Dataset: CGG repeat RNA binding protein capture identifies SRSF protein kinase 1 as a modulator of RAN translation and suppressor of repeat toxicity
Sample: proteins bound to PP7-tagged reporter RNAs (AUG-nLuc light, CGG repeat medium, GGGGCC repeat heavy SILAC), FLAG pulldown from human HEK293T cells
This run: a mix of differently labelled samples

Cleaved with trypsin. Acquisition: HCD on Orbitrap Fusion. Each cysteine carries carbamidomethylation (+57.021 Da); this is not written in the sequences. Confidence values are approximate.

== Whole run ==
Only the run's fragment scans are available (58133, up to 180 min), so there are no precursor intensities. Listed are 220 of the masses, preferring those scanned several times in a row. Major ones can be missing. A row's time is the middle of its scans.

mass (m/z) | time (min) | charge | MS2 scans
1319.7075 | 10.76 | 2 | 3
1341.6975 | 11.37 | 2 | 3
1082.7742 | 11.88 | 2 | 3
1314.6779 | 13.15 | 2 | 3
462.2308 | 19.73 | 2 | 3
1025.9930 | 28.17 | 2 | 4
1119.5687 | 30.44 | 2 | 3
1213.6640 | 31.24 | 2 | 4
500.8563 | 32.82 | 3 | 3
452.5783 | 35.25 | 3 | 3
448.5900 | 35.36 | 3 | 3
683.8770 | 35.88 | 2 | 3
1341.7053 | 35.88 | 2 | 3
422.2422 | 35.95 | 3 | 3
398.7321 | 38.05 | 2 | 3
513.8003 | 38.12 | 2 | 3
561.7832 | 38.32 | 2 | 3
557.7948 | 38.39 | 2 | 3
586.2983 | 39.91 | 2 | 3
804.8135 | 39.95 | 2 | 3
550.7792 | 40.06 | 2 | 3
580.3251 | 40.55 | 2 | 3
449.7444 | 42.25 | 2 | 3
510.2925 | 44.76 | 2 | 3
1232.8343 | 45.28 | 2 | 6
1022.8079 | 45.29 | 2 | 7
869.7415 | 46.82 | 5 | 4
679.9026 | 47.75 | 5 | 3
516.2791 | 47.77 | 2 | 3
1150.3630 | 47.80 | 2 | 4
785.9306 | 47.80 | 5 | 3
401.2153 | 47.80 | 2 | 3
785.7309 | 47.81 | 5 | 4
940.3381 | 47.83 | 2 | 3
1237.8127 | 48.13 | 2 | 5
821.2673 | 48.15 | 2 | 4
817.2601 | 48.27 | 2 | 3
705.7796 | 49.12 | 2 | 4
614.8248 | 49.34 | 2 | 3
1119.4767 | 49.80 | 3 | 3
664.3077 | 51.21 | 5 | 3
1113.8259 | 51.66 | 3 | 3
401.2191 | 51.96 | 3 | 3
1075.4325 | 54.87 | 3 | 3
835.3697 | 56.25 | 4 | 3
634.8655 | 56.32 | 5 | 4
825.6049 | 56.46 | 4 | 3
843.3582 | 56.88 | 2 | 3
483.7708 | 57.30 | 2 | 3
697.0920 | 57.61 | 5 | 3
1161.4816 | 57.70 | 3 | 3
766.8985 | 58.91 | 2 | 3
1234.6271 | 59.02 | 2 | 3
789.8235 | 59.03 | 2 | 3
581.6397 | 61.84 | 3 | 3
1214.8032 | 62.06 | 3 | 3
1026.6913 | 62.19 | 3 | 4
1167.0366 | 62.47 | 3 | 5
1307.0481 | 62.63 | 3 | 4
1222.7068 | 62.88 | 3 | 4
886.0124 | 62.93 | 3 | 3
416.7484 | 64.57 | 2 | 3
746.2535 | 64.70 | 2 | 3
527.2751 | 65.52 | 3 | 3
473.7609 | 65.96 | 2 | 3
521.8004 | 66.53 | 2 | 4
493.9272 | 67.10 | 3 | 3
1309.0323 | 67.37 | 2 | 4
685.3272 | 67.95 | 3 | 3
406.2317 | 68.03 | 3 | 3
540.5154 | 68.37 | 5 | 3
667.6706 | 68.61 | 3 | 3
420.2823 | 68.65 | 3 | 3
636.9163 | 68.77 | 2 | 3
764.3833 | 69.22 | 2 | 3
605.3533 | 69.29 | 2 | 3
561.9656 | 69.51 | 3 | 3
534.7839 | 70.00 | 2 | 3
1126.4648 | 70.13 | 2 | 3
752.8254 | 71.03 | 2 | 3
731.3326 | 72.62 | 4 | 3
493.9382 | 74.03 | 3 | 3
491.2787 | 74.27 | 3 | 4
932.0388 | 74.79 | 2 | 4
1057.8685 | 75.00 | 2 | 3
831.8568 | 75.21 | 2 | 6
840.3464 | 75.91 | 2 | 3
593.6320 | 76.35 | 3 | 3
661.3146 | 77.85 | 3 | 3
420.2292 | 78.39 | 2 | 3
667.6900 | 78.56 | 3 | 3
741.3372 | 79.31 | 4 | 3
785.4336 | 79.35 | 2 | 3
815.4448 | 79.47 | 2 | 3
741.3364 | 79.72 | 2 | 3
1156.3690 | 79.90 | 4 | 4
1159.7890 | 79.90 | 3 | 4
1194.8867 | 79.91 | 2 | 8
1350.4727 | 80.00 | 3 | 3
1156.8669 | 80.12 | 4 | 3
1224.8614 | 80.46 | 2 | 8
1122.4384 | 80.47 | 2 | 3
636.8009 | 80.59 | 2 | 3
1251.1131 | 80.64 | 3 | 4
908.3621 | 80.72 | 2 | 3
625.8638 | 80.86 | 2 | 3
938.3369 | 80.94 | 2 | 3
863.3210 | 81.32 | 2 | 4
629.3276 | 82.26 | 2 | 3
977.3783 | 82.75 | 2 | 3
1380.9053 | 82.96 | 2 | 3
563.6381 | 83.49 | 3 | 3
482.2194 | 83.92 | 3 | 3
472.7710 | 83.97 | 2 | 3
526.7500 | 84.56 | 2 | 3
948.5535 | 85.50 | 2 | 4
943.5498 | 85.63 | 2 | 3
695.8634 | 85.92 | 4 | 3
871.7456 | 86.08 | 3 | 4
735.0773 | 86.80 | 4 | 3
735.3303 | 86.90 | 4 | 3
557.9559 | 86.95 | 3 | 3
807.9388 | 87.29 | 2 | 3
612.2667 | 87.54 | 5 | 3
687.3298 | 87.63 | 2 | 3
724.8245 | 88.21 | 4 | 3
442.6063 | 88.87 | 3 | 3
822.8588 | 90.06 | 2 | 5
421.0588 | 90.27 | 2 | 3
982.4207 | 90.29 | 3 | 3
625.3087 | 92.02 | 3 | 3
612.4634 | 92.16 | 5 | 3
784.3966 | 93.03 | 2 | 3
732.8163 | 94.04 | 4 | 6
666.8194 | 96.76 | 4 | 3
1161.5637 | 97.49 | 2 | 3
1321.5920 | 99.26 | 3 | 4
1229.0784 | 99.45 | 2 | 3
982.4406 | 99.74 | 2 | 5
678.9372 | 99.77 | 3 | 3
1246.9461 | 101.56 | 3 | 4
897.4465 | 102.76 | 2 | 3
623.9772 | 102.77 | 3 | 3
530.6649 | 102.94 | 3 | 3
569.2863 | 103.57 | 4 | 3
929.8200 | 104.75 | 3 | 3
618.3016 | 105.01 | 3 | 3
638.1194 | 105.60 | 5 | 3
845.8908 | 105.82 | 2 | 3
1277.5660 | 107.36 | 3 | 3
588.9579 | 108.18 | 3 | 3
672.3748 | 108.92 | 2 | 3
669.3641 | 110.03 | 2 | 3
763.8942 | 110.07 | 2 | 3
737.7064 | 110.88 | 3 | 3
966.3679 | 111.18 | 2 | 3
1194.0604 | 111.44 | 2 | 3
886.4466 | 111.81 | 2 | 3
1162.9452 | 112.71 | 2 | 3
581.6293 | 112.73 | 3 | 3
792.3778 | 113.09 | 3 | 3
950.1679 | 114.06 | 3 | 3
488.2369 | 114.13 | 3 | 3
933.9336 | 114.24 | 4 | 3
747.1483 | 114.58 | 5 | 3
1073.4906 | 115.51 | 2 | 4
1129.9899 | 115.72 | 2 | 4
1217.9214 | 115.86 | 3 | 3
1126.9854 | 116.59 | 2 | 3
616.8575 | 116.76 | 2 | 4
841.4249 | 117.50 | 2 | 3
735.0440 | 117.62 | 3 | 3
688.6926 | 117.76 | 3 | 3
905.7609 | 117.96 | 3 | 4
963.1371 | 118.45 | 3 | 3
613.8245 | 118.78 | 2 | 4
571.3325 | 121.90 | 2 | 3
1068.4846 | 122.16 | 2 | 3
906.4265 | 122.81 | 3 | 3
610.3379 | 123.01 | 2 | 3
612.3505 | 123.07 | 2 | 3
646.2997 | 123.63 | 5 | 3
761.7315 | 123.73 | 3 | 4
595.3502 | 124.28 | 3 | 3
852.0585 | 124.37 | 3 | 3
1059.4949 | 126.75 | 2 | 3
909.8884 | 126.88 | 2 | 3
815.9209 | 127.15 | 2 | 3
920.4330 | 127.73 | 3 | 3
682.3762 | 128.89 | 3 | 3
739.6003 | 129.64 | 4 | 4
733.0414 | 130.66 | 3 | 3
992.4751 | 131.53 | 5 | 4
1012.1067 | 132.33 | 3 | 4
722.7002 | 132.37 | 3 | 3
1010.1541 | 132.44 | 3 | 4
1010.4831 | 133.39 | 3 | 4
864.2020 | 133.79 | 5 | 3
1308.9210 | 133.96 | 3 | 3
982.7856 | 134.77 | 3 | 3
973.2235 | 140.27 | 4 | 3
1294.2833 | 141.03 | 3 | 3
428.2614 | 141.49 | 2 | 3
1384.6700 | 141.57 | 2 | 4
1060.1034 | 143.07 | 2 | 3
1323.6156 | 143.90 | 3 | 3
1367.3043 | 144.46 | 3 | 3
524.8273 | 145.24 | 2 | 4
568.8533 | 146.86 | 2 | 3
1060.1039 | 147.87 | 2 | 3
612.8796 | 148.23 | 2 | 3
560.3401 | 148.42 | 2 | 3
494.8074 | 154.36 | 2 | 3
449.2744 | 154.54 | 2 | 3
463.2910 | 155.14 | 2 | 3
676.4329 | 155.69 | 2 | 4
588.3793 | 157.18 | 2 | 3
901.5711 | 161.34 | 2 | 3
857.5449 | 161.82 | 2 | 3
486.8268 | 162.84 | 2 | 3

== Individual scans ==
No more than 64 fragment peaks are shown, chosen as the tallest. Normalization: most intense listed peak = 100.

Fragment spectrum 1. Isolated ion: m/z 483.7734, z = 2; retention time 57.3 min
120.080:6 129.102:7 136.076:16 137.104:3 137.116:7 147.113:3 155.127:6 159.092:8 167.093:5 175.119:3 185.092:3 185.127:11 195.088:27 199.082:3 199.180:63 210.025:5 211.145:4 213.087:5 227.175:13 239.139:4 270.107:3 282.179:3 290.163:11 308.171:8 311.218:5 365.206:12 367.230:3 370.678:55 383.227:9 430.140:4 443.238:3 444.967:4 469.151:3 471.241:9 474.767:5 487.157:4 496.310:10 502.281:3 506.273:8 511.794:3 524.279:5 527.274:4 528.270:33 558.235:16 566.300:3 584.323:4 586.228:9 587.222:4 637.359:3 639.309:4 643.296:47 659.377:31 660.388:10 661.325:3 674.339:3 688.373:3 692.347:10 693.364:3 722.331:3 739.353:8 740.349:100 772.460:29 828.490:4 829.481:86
Match: HGLYLPTR[+10.0083] (almost certain)
Matched peaks:
136.076 imm(Y)
167.093 a2
185.127 y1
195.088 b2
290.163 b3-H2O
308.171 b3
383.227 y3
443.238 a4
471.241 b4
474.767 precursor-H2O^2
496.310 y4
566.300 b5-H2O
584.323 b5
659.377 y5
772.460 y6
829.481 y7

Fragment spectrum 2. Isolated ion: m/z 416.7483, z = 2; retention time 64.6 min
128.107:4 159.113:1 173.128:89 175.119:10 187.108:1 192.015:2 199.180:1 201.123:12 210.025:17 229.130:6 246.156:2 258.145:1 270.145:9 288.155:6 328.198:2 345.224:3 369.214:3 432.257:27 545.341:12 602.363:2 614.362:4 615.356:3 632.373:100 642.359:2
Match: SISISVAR (almost certain)
Matched peaks:
159.113 internal-SV-CO
173.128 a2
175.119 y1
187.108 internal-SV
201.123 b2
229.130 y2-NH3
246.156 y2
258.145 internal-SVA
270.145 b3-H2O
288.155 b3
328.198 y3-NH3
345.224 y3
432.257 y4
545.341 y5
614.362 y6-H2O
632.373 y6

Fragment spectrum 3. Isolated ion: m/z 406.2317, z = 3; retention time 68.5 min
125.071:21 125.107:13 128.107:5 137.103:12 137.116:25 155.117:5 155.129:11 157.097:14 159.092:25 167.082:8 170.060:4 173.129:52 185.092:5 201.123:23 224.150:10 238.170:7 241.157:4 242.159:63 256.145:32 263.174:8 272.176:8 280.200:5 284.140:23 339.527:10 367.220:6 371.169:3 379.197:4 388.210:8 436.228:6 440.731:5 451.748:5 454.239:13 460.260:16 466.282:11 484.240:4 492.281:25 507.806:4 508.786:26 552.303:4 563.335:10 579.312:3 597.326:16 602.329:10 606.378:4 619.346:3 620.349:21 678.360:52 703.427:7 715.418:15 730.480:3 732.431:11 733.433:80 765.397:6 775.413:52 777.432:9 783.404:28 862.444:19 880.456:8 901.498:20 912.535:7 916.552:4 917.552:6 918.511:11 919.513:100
Match: LSPWIR[+10.0083]PDSK[+8.0142] (almost certain)
Matched peaks:
137.116 y1-H2O
155.129 y1
157.097 internal-SP-CO
159.092 imm(W)
167.082 internal-SP-H2O
173.129 a2
185.092 internal-SP
201.123 b2
224.150 y2-H2O
242.159 y2
256.145 internal-PW-CO
280.200 internal-IR[+10.0083]
284.140 internal-PW
339.527 y8^3
367.220 y6^2
371.169 internal-SPW
379.197 internal-R[+10.0083]PD
436.228 y4-H2O
451.748 y7-NH3^2
454.239 y4
460.260 y7^2
466.282 internal-WIR[+10.0083]
492.281 internal-IR[+10.0083]PD
508.786 y8^2
552.303 y9^2
563.335 internal-PWIR[+10.0083]
620.349 y5
715.418 y6-H2O
733.433 y6
775.413 internal-PWIR[+10.0083]PD
901.498 y7-H2O
919.513 y7

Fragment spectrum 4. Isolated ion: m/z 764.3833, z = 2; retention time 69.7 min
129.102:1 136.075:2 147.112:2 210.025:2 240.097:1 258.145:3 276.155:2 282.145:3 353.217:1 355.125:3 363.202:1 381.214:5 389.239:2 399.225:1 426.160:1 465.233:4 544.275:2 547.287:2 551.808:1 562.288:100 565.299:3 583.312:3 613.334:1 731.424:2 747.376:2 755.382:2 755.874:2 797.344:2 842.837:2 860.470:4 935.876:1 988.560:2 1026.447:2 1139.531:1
Match: [-17.0265]-QQDANKETQLLEK (almost certain)
Matched peaks:
129.102 y1-H2O
147.112 y1
240.097 b2
258.145 y2-H2O
276.155 y2
355.125 b3
389.239 y3
426.160 b4
551.808 y9^2
731.424 y6
755.382 precursor-H2O^2
755.874 precursor-NH3^2
797.344 b7
860.470 y7
988.560 y8
1026.447 b9
1139.531 b10

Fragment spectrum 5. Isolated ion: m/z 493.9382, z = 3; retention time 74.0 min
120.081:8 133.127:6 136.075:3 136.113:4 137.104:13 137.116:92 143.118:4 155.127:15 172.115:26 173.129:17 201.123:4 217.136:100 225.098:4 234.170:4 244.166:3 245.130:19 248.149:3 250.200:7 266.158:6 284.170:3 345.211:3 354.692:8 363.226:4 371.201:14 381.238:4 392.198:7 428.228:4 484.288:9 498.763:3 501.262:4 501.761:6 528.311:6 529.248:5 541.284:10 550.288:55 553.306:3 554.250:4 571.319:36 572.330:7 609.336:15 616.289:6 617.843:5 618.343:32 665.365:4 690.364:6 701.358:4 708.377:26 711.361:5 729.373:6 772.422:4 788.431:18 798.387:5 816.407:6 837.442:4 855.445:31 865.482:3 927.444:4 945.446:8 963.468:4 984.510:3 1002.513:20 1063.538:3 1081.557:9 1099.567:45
Match: MIK[+8.0142]PFFHSLSEK[+8.0142] (almost certain)
Matched peaks:
120.081 imm(F)
137.116 y1-H2O
155.127 y1
173.129 internal-SL-CO
201.123 internal-SL
217.136 a2
225.098 internal-HS
234.170 internal-K[+8.0142]P
245.130 b2
250.200 internal-IK[+8.0142]
266.158 y2-H2O
284.170 y2
354.692 y6^2
363.226 b3-H2O
371.201 y3
381.238 b3
392.198 internal-PFF
428.228 y7^2
484.288 y4
498.763 b8^2
501.761 y8^2
541.284 y9-H2O^2
550.288 y9^2
553.306 y5-H2O
571.319 y5
609.336 y10-H2O^2
616.289 internal-PFFHS
618.343 y10^2
690.364 y6-H2O
708.377 y6
729.373 internal-PFFHSL
837.442 y7-H2O
855.445 y7
984.510 y8-H2O
1002.513 y8
1081.557 y9-H2O
1099.567 y9

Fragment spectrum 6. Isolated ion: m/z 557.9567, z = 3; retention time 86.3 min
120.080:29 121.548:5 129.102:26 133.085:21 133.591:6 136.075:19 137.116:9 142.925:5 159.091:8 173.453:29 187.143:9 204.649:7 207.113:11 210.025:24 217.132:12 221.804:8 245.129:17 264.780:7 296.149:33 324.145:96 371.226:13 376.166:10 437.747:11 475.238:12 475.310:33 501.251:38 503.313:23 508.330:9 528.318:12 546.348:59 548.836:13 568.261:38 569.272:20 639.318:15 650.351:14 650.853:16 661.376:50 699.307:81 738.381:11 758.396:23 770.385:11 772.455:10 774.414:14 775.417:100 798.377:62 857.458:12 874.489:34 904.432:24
Match: HWPFMVVNDAGR[+10.0083]PK[+8.0142] (almost certain)
Matched peaks:
120.080 imm(F)
137.116 y1-H2O
159.091 imm(W)
217.132 internal-PF-CO
245.129 internal-PF
296.149 a2
324.145 b2
376.166 internal-PFM
437.747 y8^2
475.238 internal-PFMV
475.310 y4
546.348 y5
568.261 b4
661.376 y6
699.307 b5
758.396 y7-NH3
770.385 a6
775.417 y7
798.377 b6
857.458 y8-NH3
874.489 y8

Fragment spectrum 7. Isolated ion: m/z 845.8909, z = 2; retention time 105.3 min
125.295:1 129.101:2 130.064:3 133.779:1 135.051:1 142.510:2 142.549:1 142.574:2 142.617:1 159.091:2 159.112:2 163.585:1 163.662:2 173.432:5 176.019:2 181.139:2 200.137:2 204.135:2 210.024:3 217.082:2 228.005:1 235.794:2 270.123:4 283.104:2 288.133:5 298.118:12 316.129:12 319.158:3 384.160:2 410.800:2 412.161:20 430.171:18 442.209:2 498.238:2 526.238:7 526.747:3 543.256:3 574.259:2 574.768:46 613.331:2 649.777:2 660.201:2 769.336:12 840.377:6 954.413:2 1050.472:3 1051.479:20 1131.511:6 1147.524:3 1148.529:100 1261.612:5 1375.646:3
Match: EWNLPPNAPACMER[+6.0201] (almost certain)
Matched peaks:
159.091 imm(W)
181.139 y1
288.133 a2
298.118 b2-H2O
316.129 b2
412.161 b3-H2O
430.171 b3
526.238 y9^2
543.256 b4
574.768 y10^2
769.336 y6
840.377 y7
954.413 y8
1051.479 y9
1131.511 y10-NH3
1148.529 y10
1261.612 y11
1375.646 y12

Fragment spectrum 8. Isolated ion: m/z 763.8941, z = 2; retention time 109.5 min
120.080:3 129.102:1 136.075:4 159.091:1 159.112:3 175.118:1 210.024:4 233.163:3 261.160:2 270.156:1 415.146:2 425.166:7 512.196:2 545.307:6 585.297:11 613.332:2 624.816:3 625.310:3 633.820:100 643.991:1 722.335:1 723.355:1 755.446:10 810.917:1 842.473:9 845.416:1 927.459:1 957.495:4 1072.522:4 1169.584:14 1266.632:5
Match: LFPPDDSPLPVSSR (almost certain)
Matched peaks:
120.080 imm(F)
175.118 y1
233.163 a2
261.160 b2
415.146 internal-PDDS
425.166 internal-PPDD
512.196 internal-PPDDS
545.307 y5
585.297 y11^2
624.816 y12-H2O^2
625.310 y12-NH3^2
633.820 y12^2
755.446 y7
842.473 y8
957.495 y9
1072.522 y10
1169.584 y11
1266.632 y12

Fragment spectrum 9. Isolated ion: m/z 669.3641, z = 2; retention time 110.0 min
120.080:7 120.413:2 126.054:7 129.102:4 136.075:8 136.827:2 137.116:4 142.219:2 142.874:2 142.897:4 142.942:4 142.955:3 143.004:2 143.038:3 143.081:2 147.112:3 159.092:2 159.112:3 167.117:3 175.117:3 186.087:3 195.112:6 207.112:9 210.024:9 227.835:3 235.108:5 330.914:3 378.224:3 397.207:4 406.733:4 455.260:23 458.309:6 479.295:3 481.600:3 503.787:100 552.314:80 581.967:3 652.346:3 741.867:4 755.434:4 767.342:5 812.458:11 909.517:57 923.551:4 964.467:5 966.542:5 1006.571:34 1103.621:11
Match: SFPPPGPAEGLLR (almost certain)
Matched peaks:
120.080 imm(F)
167.117 internal-PP-CO
175.117 y1
195.112 internal-PP
207.112 a2
235.108 b2
378.224 y7^2
406.733 y8^2
455.260 y9^2
458.309 y4
503.787 y10^2
552.314 y11^2
755.434 y7
812.458 y8
909.517 y9
1006.571 y10
1103.621 y11

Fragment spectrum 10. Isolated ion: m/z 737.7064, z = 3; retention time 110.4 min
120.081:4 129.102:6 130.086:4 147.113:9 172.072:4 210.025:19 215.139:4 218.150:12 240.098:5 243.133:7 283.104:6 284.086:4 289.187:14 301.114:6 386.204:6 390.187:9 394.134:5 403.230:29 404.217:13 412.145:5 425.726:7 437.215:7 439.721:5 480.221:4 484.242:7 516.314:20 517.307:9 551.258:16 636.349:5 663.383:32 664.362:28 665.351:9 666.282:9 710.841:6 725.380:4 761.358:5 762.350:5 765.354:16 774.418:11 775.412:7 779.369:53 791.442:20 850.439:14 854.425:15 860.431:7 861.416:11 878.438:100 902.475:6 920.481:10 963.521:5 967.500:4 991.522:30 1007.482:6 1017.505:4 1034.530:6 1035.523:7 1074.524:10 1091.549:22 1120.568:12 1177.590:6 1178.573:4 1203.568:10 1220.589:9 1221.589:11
Match: LGEHNIDVLEGNEQFINAAK (almost certain)
Matched peaks:
120.081 imm(F)
129.102 y1-H2O
130.086 y1-NH3
147.113 y1
172.072 internal-GN
215.139 internal-LE-CO
218.150 y2
243.133 internal-LE
283.104 internal-EGN-H2O
289.187 y3
301.114 internal-EGN
386.204 y4-NH3
390.187 b7^2
403.230 y4
437.215 b4
439.721 b8^2
480.221 internal-HNID
516.314 y5
551.258 b5
663.383 y6
710.841 b13^2
761.358 b7-H2O
774.418 y7-NH3
779.369 b7
791.442 y7
850.439 a8
860.431 b8-H2O
861.416 b8-NH3
878.438 b8
902.475 y8-H2O
920.481 y8
963.521 a9
991.522 b9
1017.505 y9-NH3
1034.530 y9
1074.524 y10-NH3
1091.549 y10
1120.568 b10
1177.590 b11
1203.568 y11-NH3
1220.589 y11
1221.589 y11 M+1

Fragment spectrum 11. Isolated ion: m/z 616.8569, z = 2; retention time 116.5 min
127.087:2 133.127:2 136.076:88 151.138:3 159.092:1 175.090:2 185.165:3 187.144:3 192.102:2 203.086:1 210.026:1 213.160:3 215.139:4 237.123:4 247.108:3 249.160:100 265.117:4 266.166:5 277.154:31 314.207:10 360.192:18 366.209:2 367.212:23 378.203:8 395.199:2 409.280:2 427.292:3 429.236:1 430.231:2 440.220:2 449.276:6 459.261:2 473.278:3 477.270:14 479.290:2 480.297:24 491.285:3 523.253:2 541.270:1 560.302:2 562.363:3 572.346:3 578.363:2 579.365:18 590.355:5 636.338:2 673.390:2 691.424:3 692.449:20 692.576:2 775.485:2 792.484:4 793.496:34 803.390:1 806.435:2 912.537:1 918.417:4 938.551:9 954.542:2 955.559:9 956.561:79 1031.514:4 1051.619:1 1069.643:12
Match: YLYTLVITDK[+4.0251] (almost certain)
Matched peaks:
133.127 y1-H2O
136.076 imm(Y)
151.138 y1
185.165 internal-LV-CO
187.144 internal-TL-CO
213.160 internal-LV
215.139 internal-TL
237.123 internal-YT-CO
247.108 internal-YT-H2O
249.160 a2
265.117 internal-YT
266.166 y2
277.154 b2
314.207 internal-TLV
360.192 internal-LYT-H2O
367.212 y3
378.203 internal-LYT
427.292 internal-TLVI
429.236 internal-VITD
440.220 b3
477.270 internal-YTLV
480.297 y4
491.285 internal-LYTL
523.253 b4-H2O
541.270 b4
579.365 y5
636.338 b5-H2O
692.449 y6
775.485 y7-H2O
793.496 y7
938.551 y8-H2O
956.561 y8
1069.643 y9

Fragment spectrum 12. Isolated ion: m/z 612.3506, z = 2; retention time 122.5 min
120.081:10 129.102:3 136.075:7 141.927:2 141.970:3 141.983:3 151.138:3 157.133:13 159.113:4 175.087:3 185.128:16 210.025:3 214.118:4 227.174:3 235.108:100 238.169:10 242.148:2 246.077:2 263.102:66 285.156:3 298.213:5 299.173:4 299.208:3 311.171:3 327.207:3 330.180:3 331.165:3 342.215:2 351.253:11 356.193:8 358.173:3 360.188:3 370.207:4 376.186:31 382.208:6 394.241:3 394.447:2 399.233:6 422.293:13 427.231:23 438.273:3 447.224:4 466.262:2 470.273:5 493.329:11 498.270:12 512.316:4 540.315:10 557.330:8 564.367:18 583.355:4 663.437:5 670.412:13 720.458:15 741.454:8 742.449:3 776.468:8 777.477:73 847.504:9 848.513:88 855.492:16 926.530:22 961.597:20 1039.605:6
Match: DFLAGGVAAAISK[+4.0251] (almost certain)
Matched peaks:
120.081 imm(F)
151.138 y1
157.133 internal-LA-CO
185.128 internal-LA
214.118 internal-GGV
235.108 a2
238.169 y2
242.148 internal-LAG
263.102 b2
285.156 internal-AGGV
299.173 internal-LAGG
351.253 y3
358.173 b3-H2O
376.186 b3
422.293 y4
447.224 b4
493.329 y5
564.367 y6
663.437 y7
720.458 y8
777.477 y9
848.513 y10
961.597 y11

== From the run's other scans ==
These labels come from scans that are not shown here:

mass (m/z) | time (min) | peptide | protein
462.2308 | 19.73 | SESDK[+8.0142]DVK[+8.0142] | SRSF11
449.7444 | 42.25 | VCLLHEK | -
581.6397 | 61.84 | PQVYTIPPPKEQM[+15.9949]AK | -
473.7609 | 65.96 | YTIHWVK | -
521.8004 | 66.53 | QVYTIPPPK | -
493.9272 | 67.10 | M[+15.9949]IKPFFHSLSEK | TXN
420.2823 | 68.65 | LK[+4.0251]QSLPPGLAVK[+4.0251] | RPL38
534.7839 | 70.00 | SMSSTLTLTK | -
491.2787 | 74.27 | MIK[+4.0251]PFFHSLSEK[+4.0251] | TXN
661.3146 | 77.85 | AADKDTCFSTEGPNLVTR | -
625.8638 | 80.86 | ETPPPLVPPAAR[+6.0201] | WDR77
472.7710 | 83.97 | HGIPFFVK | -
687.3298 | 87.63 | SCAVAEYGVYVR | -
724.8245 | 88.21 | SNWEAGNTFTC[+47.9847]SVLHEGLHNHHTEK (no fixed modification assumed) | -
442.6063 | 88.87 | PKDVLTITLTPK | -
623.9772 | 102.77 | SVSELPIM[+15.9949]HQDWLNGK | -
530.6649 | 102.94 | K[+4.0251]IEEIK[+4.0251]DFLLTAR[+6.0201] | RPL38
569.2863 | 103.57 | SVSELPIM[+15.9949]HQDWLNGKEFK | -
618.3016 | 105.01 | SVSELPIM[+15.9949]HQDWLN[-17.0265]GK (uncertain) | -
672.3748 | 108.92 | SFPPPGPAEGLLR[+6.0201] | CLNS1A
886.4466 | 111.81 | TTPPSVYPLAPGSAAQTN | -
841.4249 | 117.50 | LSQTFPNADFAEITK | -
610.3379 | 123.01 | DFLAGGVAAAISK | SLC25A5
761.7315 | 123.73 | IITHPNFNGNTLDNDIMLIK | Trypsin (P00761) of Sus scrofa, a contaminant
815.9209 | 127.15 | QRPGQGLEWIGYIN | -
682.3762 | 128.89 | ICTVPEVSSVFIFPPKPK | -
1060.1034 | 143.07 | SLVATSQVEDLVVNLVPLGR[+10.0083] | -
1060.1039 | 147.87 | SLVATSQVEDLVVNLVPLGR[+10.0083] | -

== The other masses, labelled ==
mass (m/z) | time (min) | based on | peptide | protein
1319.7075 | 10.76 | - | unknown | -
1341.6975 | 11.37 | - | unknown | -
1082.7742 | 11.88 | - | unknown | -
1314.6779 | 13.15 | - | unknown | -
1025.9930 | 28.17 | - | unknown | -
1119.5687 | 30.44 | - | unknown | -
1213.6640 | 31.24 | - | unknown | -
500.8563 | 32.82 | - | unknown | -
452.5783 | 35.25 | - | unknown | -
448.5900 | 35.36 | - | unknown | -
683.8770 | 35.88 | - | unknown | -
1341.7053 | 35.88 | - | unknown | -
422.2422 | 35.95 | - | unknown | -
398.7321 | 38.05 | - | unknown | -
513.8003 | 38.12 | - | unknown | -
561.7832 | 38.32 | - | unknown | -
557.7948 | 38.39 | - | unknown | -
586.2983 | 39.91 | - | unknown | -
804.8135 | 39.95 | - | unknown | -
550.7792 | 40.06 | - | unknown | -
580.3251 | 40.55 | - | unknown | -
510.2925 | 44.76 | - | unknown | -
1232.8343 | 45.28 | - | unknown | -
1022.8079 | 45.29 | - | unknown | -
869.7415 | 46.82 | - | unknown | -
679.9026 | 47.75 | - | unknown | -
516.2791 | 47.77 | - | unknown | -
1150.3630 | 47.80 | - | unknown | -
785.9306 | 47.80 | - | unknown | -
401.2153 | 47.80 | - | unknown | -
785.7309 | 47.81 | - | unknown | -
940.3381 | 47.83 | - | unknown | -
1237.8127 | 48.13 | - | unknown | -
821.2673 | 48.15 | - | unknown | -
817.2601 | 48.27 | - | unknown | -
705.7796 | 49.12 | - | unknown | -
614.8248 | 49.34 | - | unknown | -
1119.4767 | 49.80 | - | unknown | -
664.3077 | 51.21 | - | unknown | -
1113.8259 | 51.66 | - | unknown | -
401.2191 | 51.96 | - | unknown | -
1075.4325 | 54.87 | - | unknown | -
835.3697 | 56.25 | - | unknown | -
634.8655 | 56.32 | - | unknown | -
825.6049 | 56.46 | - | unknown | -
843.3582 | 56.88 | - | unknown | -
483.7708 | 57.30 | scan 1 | HGLYLPTR[+10.0083] | FASN
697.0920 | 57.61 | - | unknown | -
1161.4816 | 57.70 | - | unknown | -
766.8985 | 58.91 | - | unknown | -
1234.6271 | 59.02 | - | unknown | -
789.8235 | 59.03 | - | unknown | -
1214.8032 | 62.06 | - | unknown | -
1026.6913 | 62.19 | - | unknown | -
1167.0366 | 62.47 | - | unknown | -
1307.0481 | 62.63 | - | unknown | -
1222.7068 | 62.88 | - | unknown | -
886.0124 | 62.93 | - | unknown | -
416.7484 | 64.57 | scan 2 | SISISVAR | KRT1 (or a close relative), a contaminant
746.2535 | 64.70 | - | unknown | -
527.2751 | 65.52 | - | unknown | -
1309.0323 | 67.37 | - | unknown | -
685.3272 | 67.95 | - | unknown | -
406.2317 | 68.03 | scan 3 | LSPWIR[+10.0083]PDSK[+8.0142] | PRMT5
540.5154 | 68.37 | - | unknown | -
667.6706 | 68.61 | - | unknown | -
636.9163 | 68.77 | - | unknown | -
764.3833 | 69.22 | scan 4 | [-17.0265]-QQDANKETQLLEK | MAP7D3
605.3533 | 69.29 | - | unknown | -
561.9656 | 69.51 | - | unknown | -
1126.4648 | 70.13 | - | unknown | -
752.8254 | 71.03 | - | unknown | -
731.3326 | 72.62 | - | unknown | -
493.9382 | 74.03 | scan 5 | MIK[+8.0142]PFFHSLSEK[+8.0142] | TXN
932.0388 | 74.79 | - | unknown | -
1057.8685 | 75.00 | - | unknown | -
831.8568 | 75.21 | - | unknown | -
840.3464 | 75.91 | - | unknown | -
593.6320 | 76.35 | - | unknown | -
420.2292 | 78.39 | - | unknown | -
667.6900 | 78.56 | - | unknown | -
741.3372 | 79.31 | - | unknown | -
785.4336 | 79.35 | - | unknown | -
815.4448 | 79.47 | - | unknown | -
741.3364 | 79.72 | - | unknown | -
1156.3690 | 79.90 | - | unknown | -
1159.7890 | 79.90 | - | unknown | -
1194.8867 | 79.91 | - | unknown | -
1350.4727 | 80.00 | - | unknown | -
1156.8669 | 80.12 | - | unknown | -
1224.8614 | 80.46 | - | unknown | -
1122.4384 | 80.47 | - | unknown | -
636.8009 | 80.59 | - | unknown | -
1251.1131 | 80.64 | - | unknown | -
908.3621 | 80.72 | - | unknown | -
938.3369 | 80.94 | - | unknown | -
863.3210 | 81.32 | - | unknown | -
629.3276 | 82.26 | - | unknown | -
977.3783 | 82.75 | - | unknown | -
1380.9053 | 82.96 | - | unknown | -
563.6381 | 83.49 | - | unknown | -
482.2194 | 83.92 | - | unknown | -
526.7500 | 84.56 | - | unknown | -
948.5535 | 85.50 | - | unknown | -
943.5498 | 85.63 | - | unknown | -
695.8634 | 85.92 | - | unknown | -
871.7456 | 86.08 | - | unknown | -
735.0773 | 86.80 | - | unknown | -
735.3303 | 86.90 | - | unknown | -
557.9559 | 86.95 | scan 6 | HWPFMVVNDAGR[+10.0083]PK[+8.0142] | HSPA8
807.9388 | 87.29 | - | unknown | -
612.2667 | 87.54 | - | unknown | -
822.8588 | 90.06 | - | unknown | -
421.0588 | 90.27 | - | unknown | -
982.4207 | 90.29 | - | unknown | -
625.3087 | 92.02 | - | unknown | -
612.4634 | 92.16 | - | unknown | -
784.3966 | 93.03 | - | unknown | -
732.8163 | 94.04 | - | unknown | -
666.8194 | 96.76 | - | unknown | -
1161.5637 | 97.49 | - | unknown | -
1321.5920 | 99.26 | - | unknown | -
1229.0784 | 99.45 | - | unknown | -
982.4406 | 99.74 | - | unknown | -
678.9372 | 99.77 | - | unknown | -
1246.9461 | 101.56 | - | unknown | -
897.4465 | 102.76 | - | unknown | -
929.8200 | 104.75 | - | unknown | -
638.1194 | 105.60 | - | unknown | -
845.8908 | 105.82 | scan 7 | EWNLPPNAPACMER[+6.0201] | WDR77
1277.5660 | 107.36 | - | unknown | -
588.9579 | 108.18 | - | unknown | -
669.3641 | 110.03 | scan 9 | SFPPPGPAEGLLR | CLNS1A
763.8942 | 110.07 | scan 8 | LFPPDDSPLPVSSR | SRSF11
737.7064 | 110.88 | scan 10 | LGEHNIDVLEGNEQFINAAK | Trypsin (P00761) of Sus scrofa, a contaminant
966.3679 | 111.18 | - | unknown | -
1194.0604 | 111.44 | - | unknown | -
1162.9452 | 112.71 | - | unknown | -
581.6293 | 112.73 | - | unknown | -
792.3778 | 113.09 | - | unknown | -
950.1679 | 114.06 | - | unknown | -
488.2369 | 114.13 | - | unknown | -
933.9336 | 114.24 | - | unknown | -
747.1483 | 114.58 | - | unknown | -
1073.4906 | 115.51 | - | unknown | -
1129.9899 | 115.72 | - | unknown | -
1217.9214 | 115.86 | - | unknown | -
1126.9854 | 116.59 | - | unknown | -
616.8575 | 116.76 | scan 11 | YLYTLVITDK[+4.0251] | RPL38
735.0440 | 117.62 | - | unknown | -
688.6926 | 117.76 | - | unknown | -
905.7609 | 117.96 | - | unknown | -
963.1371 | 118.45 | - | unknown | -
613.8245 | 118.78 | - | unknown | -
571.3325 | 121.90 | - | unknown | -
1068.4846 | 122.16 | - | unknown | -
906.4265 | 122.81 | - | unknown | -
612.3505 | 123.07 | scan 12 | DFLAGGVAAAISK[+4.0251] | SLC25A5
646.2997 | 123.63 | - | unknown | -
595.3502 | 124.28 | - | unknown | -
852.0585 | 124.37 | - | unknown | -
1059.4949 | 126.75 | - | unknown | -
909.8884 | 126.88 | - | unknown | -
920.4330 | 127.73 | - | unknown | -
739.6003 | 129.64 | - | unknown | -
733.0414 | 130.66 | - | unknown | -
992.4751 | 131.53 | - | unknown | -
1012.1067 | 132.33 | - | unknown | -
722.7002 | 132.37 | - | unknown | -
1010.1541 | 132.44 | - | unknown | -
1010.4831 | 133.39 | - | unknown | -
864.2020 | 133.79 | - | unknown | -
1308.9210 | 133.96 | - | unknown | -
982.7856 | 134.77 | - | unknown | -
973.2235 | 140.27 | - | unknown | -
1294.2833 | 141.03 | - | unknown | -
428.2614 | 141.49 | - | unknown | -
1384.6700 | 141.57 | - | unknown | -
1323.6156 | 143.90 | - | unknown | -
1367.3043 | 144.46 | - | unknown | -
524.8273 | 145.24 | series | probably a PEG-type polymer or detergent, in a series with steps of C2H4O | -
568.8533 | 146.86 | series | probably a PEG-type polymer or detergent, in a series with steps of C2H4O | -
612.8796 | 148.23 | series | probably a PEG-type polymer or detergent, in a series with steps of C2H4O | -
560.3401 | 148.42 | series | probably a PEG-type polymer or detergent, in a series with steps of C2H4O | -
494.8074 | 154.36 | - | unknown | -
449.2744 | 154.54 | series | probably a PEG-type polymer or detergent, in a series with steps of C2H4O | -
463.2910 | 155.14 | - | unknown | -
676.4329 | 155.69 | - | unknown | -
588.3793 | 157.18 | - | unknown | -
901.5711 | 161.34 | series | probably a PEG-type polymer or detergent, in a series with steps of C2H4O | -
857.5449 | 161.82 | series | probably a PEG-type polymer or detergent, in a series with steps of C2H4O | -
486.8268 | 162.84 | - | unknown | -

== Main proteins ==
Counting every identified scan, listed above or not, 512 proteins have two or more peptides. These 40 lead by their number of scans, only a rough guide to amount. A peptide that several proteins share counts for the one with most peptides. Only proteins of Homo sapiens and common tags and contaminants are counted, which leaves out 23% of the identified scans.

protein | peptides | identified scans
Putative RNA-binding protein Luc7-like 2 (LUC7L2, Q9Y383) | 28 | 151
General transcription factor II-I (GTF2I, P78347) | 54 | 145
Protein arginine N-methyltransferase 5 (PRMT5, O14744) | 34 | 135
RNA-binding protein FUS (FUS, P35637) | 17 | 133
Eukaryotic translation initiation factor 3 subunit A (EIF3A, Q14152) | 65 | 128
Eukaryotic translation initiation factor 4B (EIF4B, P23588) | 36 | 107
Bcl-2-associated transcription factor 1 (BCLAF1, Q9NYF8) | 48 | 105
Protein phosphatase 1B (PPM1B, O75688) | 27 | 105
Tubulin beta chain (TUBB, P07437) | 25 | 101
Serine/arginine repetitive matrix protein 2 (SRRM2, Q9UQ35) | 50 | 85
Pre-mRNA-splicing factor 38B (PRPF38B, Q5VTL8) | 28 | 85
Keratin, type II cytoskeletal 1 (KRT1, P04264), a common contaminant | 48 | 81
SERPINE1 mRNA-binding protein 1 (SERBP1, Q8NC51) | 33 | 80
Large ribosomal subunit protein eL38 (RPL38, P63173) | 9 | 80
Heat shock cognate 71 kDa protein (HSPA8, P11142) | 30 | 77
Thyroid hormone receptor-associated protein 3 (THRAP3, Q9Y2W1) | 32 | 75
Probable ATP-dependent RNA helicase DDX46 (DDX46, Q7L014) | 34 | 73
Serine/threonine-protein kinase 38 (STK38, Q15208) | 27 | 69
Poly [ADP-ribose] polymerase 1 (PARP1, P09874) | 34 | 68
Activated RNA polymerase II transcriptional coactivator p15 (SUB1, P53999) | 15 | 66
Thioredoxin domain-containing protein 12 (TXNDC12, O95881) | 11 | 65
Luc7-like protein 3 (LUC7L3, O95232) | 24 | 64
T-complex protein 1 subunit gamma (CCT3, P49368) | 26 | 62
RNA-binding protein EWS (EWSR1, Q01844) | 18 | 61
Peptidyl-prolyl cis-trans isomerase B (PPIB, P23284) | 15 | 60
Filamin-A (FLNA, P21333) | 35 | 59
Polyadenylate-binding protein 1 (PABPC1, P11940) | 33 | 59
Heat shock 70 kDa protein 1A (HSPA1A, P0DMV8) | 25 | 58
Peptidyl-prolyl cis-trans isomerase-like 4 (PPIL4, Q8WUA2) | 22 | 56
T-complex protein 1 subunit beta (CCT2, P78371) | 24 | 53
Methylosome protein WDR77 (WDR77, Q9BQA1) | 13 | 52
Keratin, type I cytoskeletal 10 (KRT10, P13645), a common contaminant | 34 | 50
Nuclear speckle splicing regulatory protein 1 (NSRP1, Q9H0G5) | 24 | 50
ATP-dependent RNA helicase DDX3X (DDX3X, O00571) | 22 | 49
T-complex protein 1 subunit epsilon (CCT5, P48643) | 21 | 49
Keratin, type I cytoskeletal 9 (KRT9, P35527), a common contaminant | 28 | 48
T-complex protein 1 subunit theta (CCT8, P50990) | 25 | 48
Protein RCC2 (RCC2, Q9P258) | 22 | 48
Serine/threonine-protein kinase RIO1 (RIOK1, Q9BRS2) | 21 | 48
Small ribosomal subunit protein uS13 (RPS18, P62269) | 15 | 47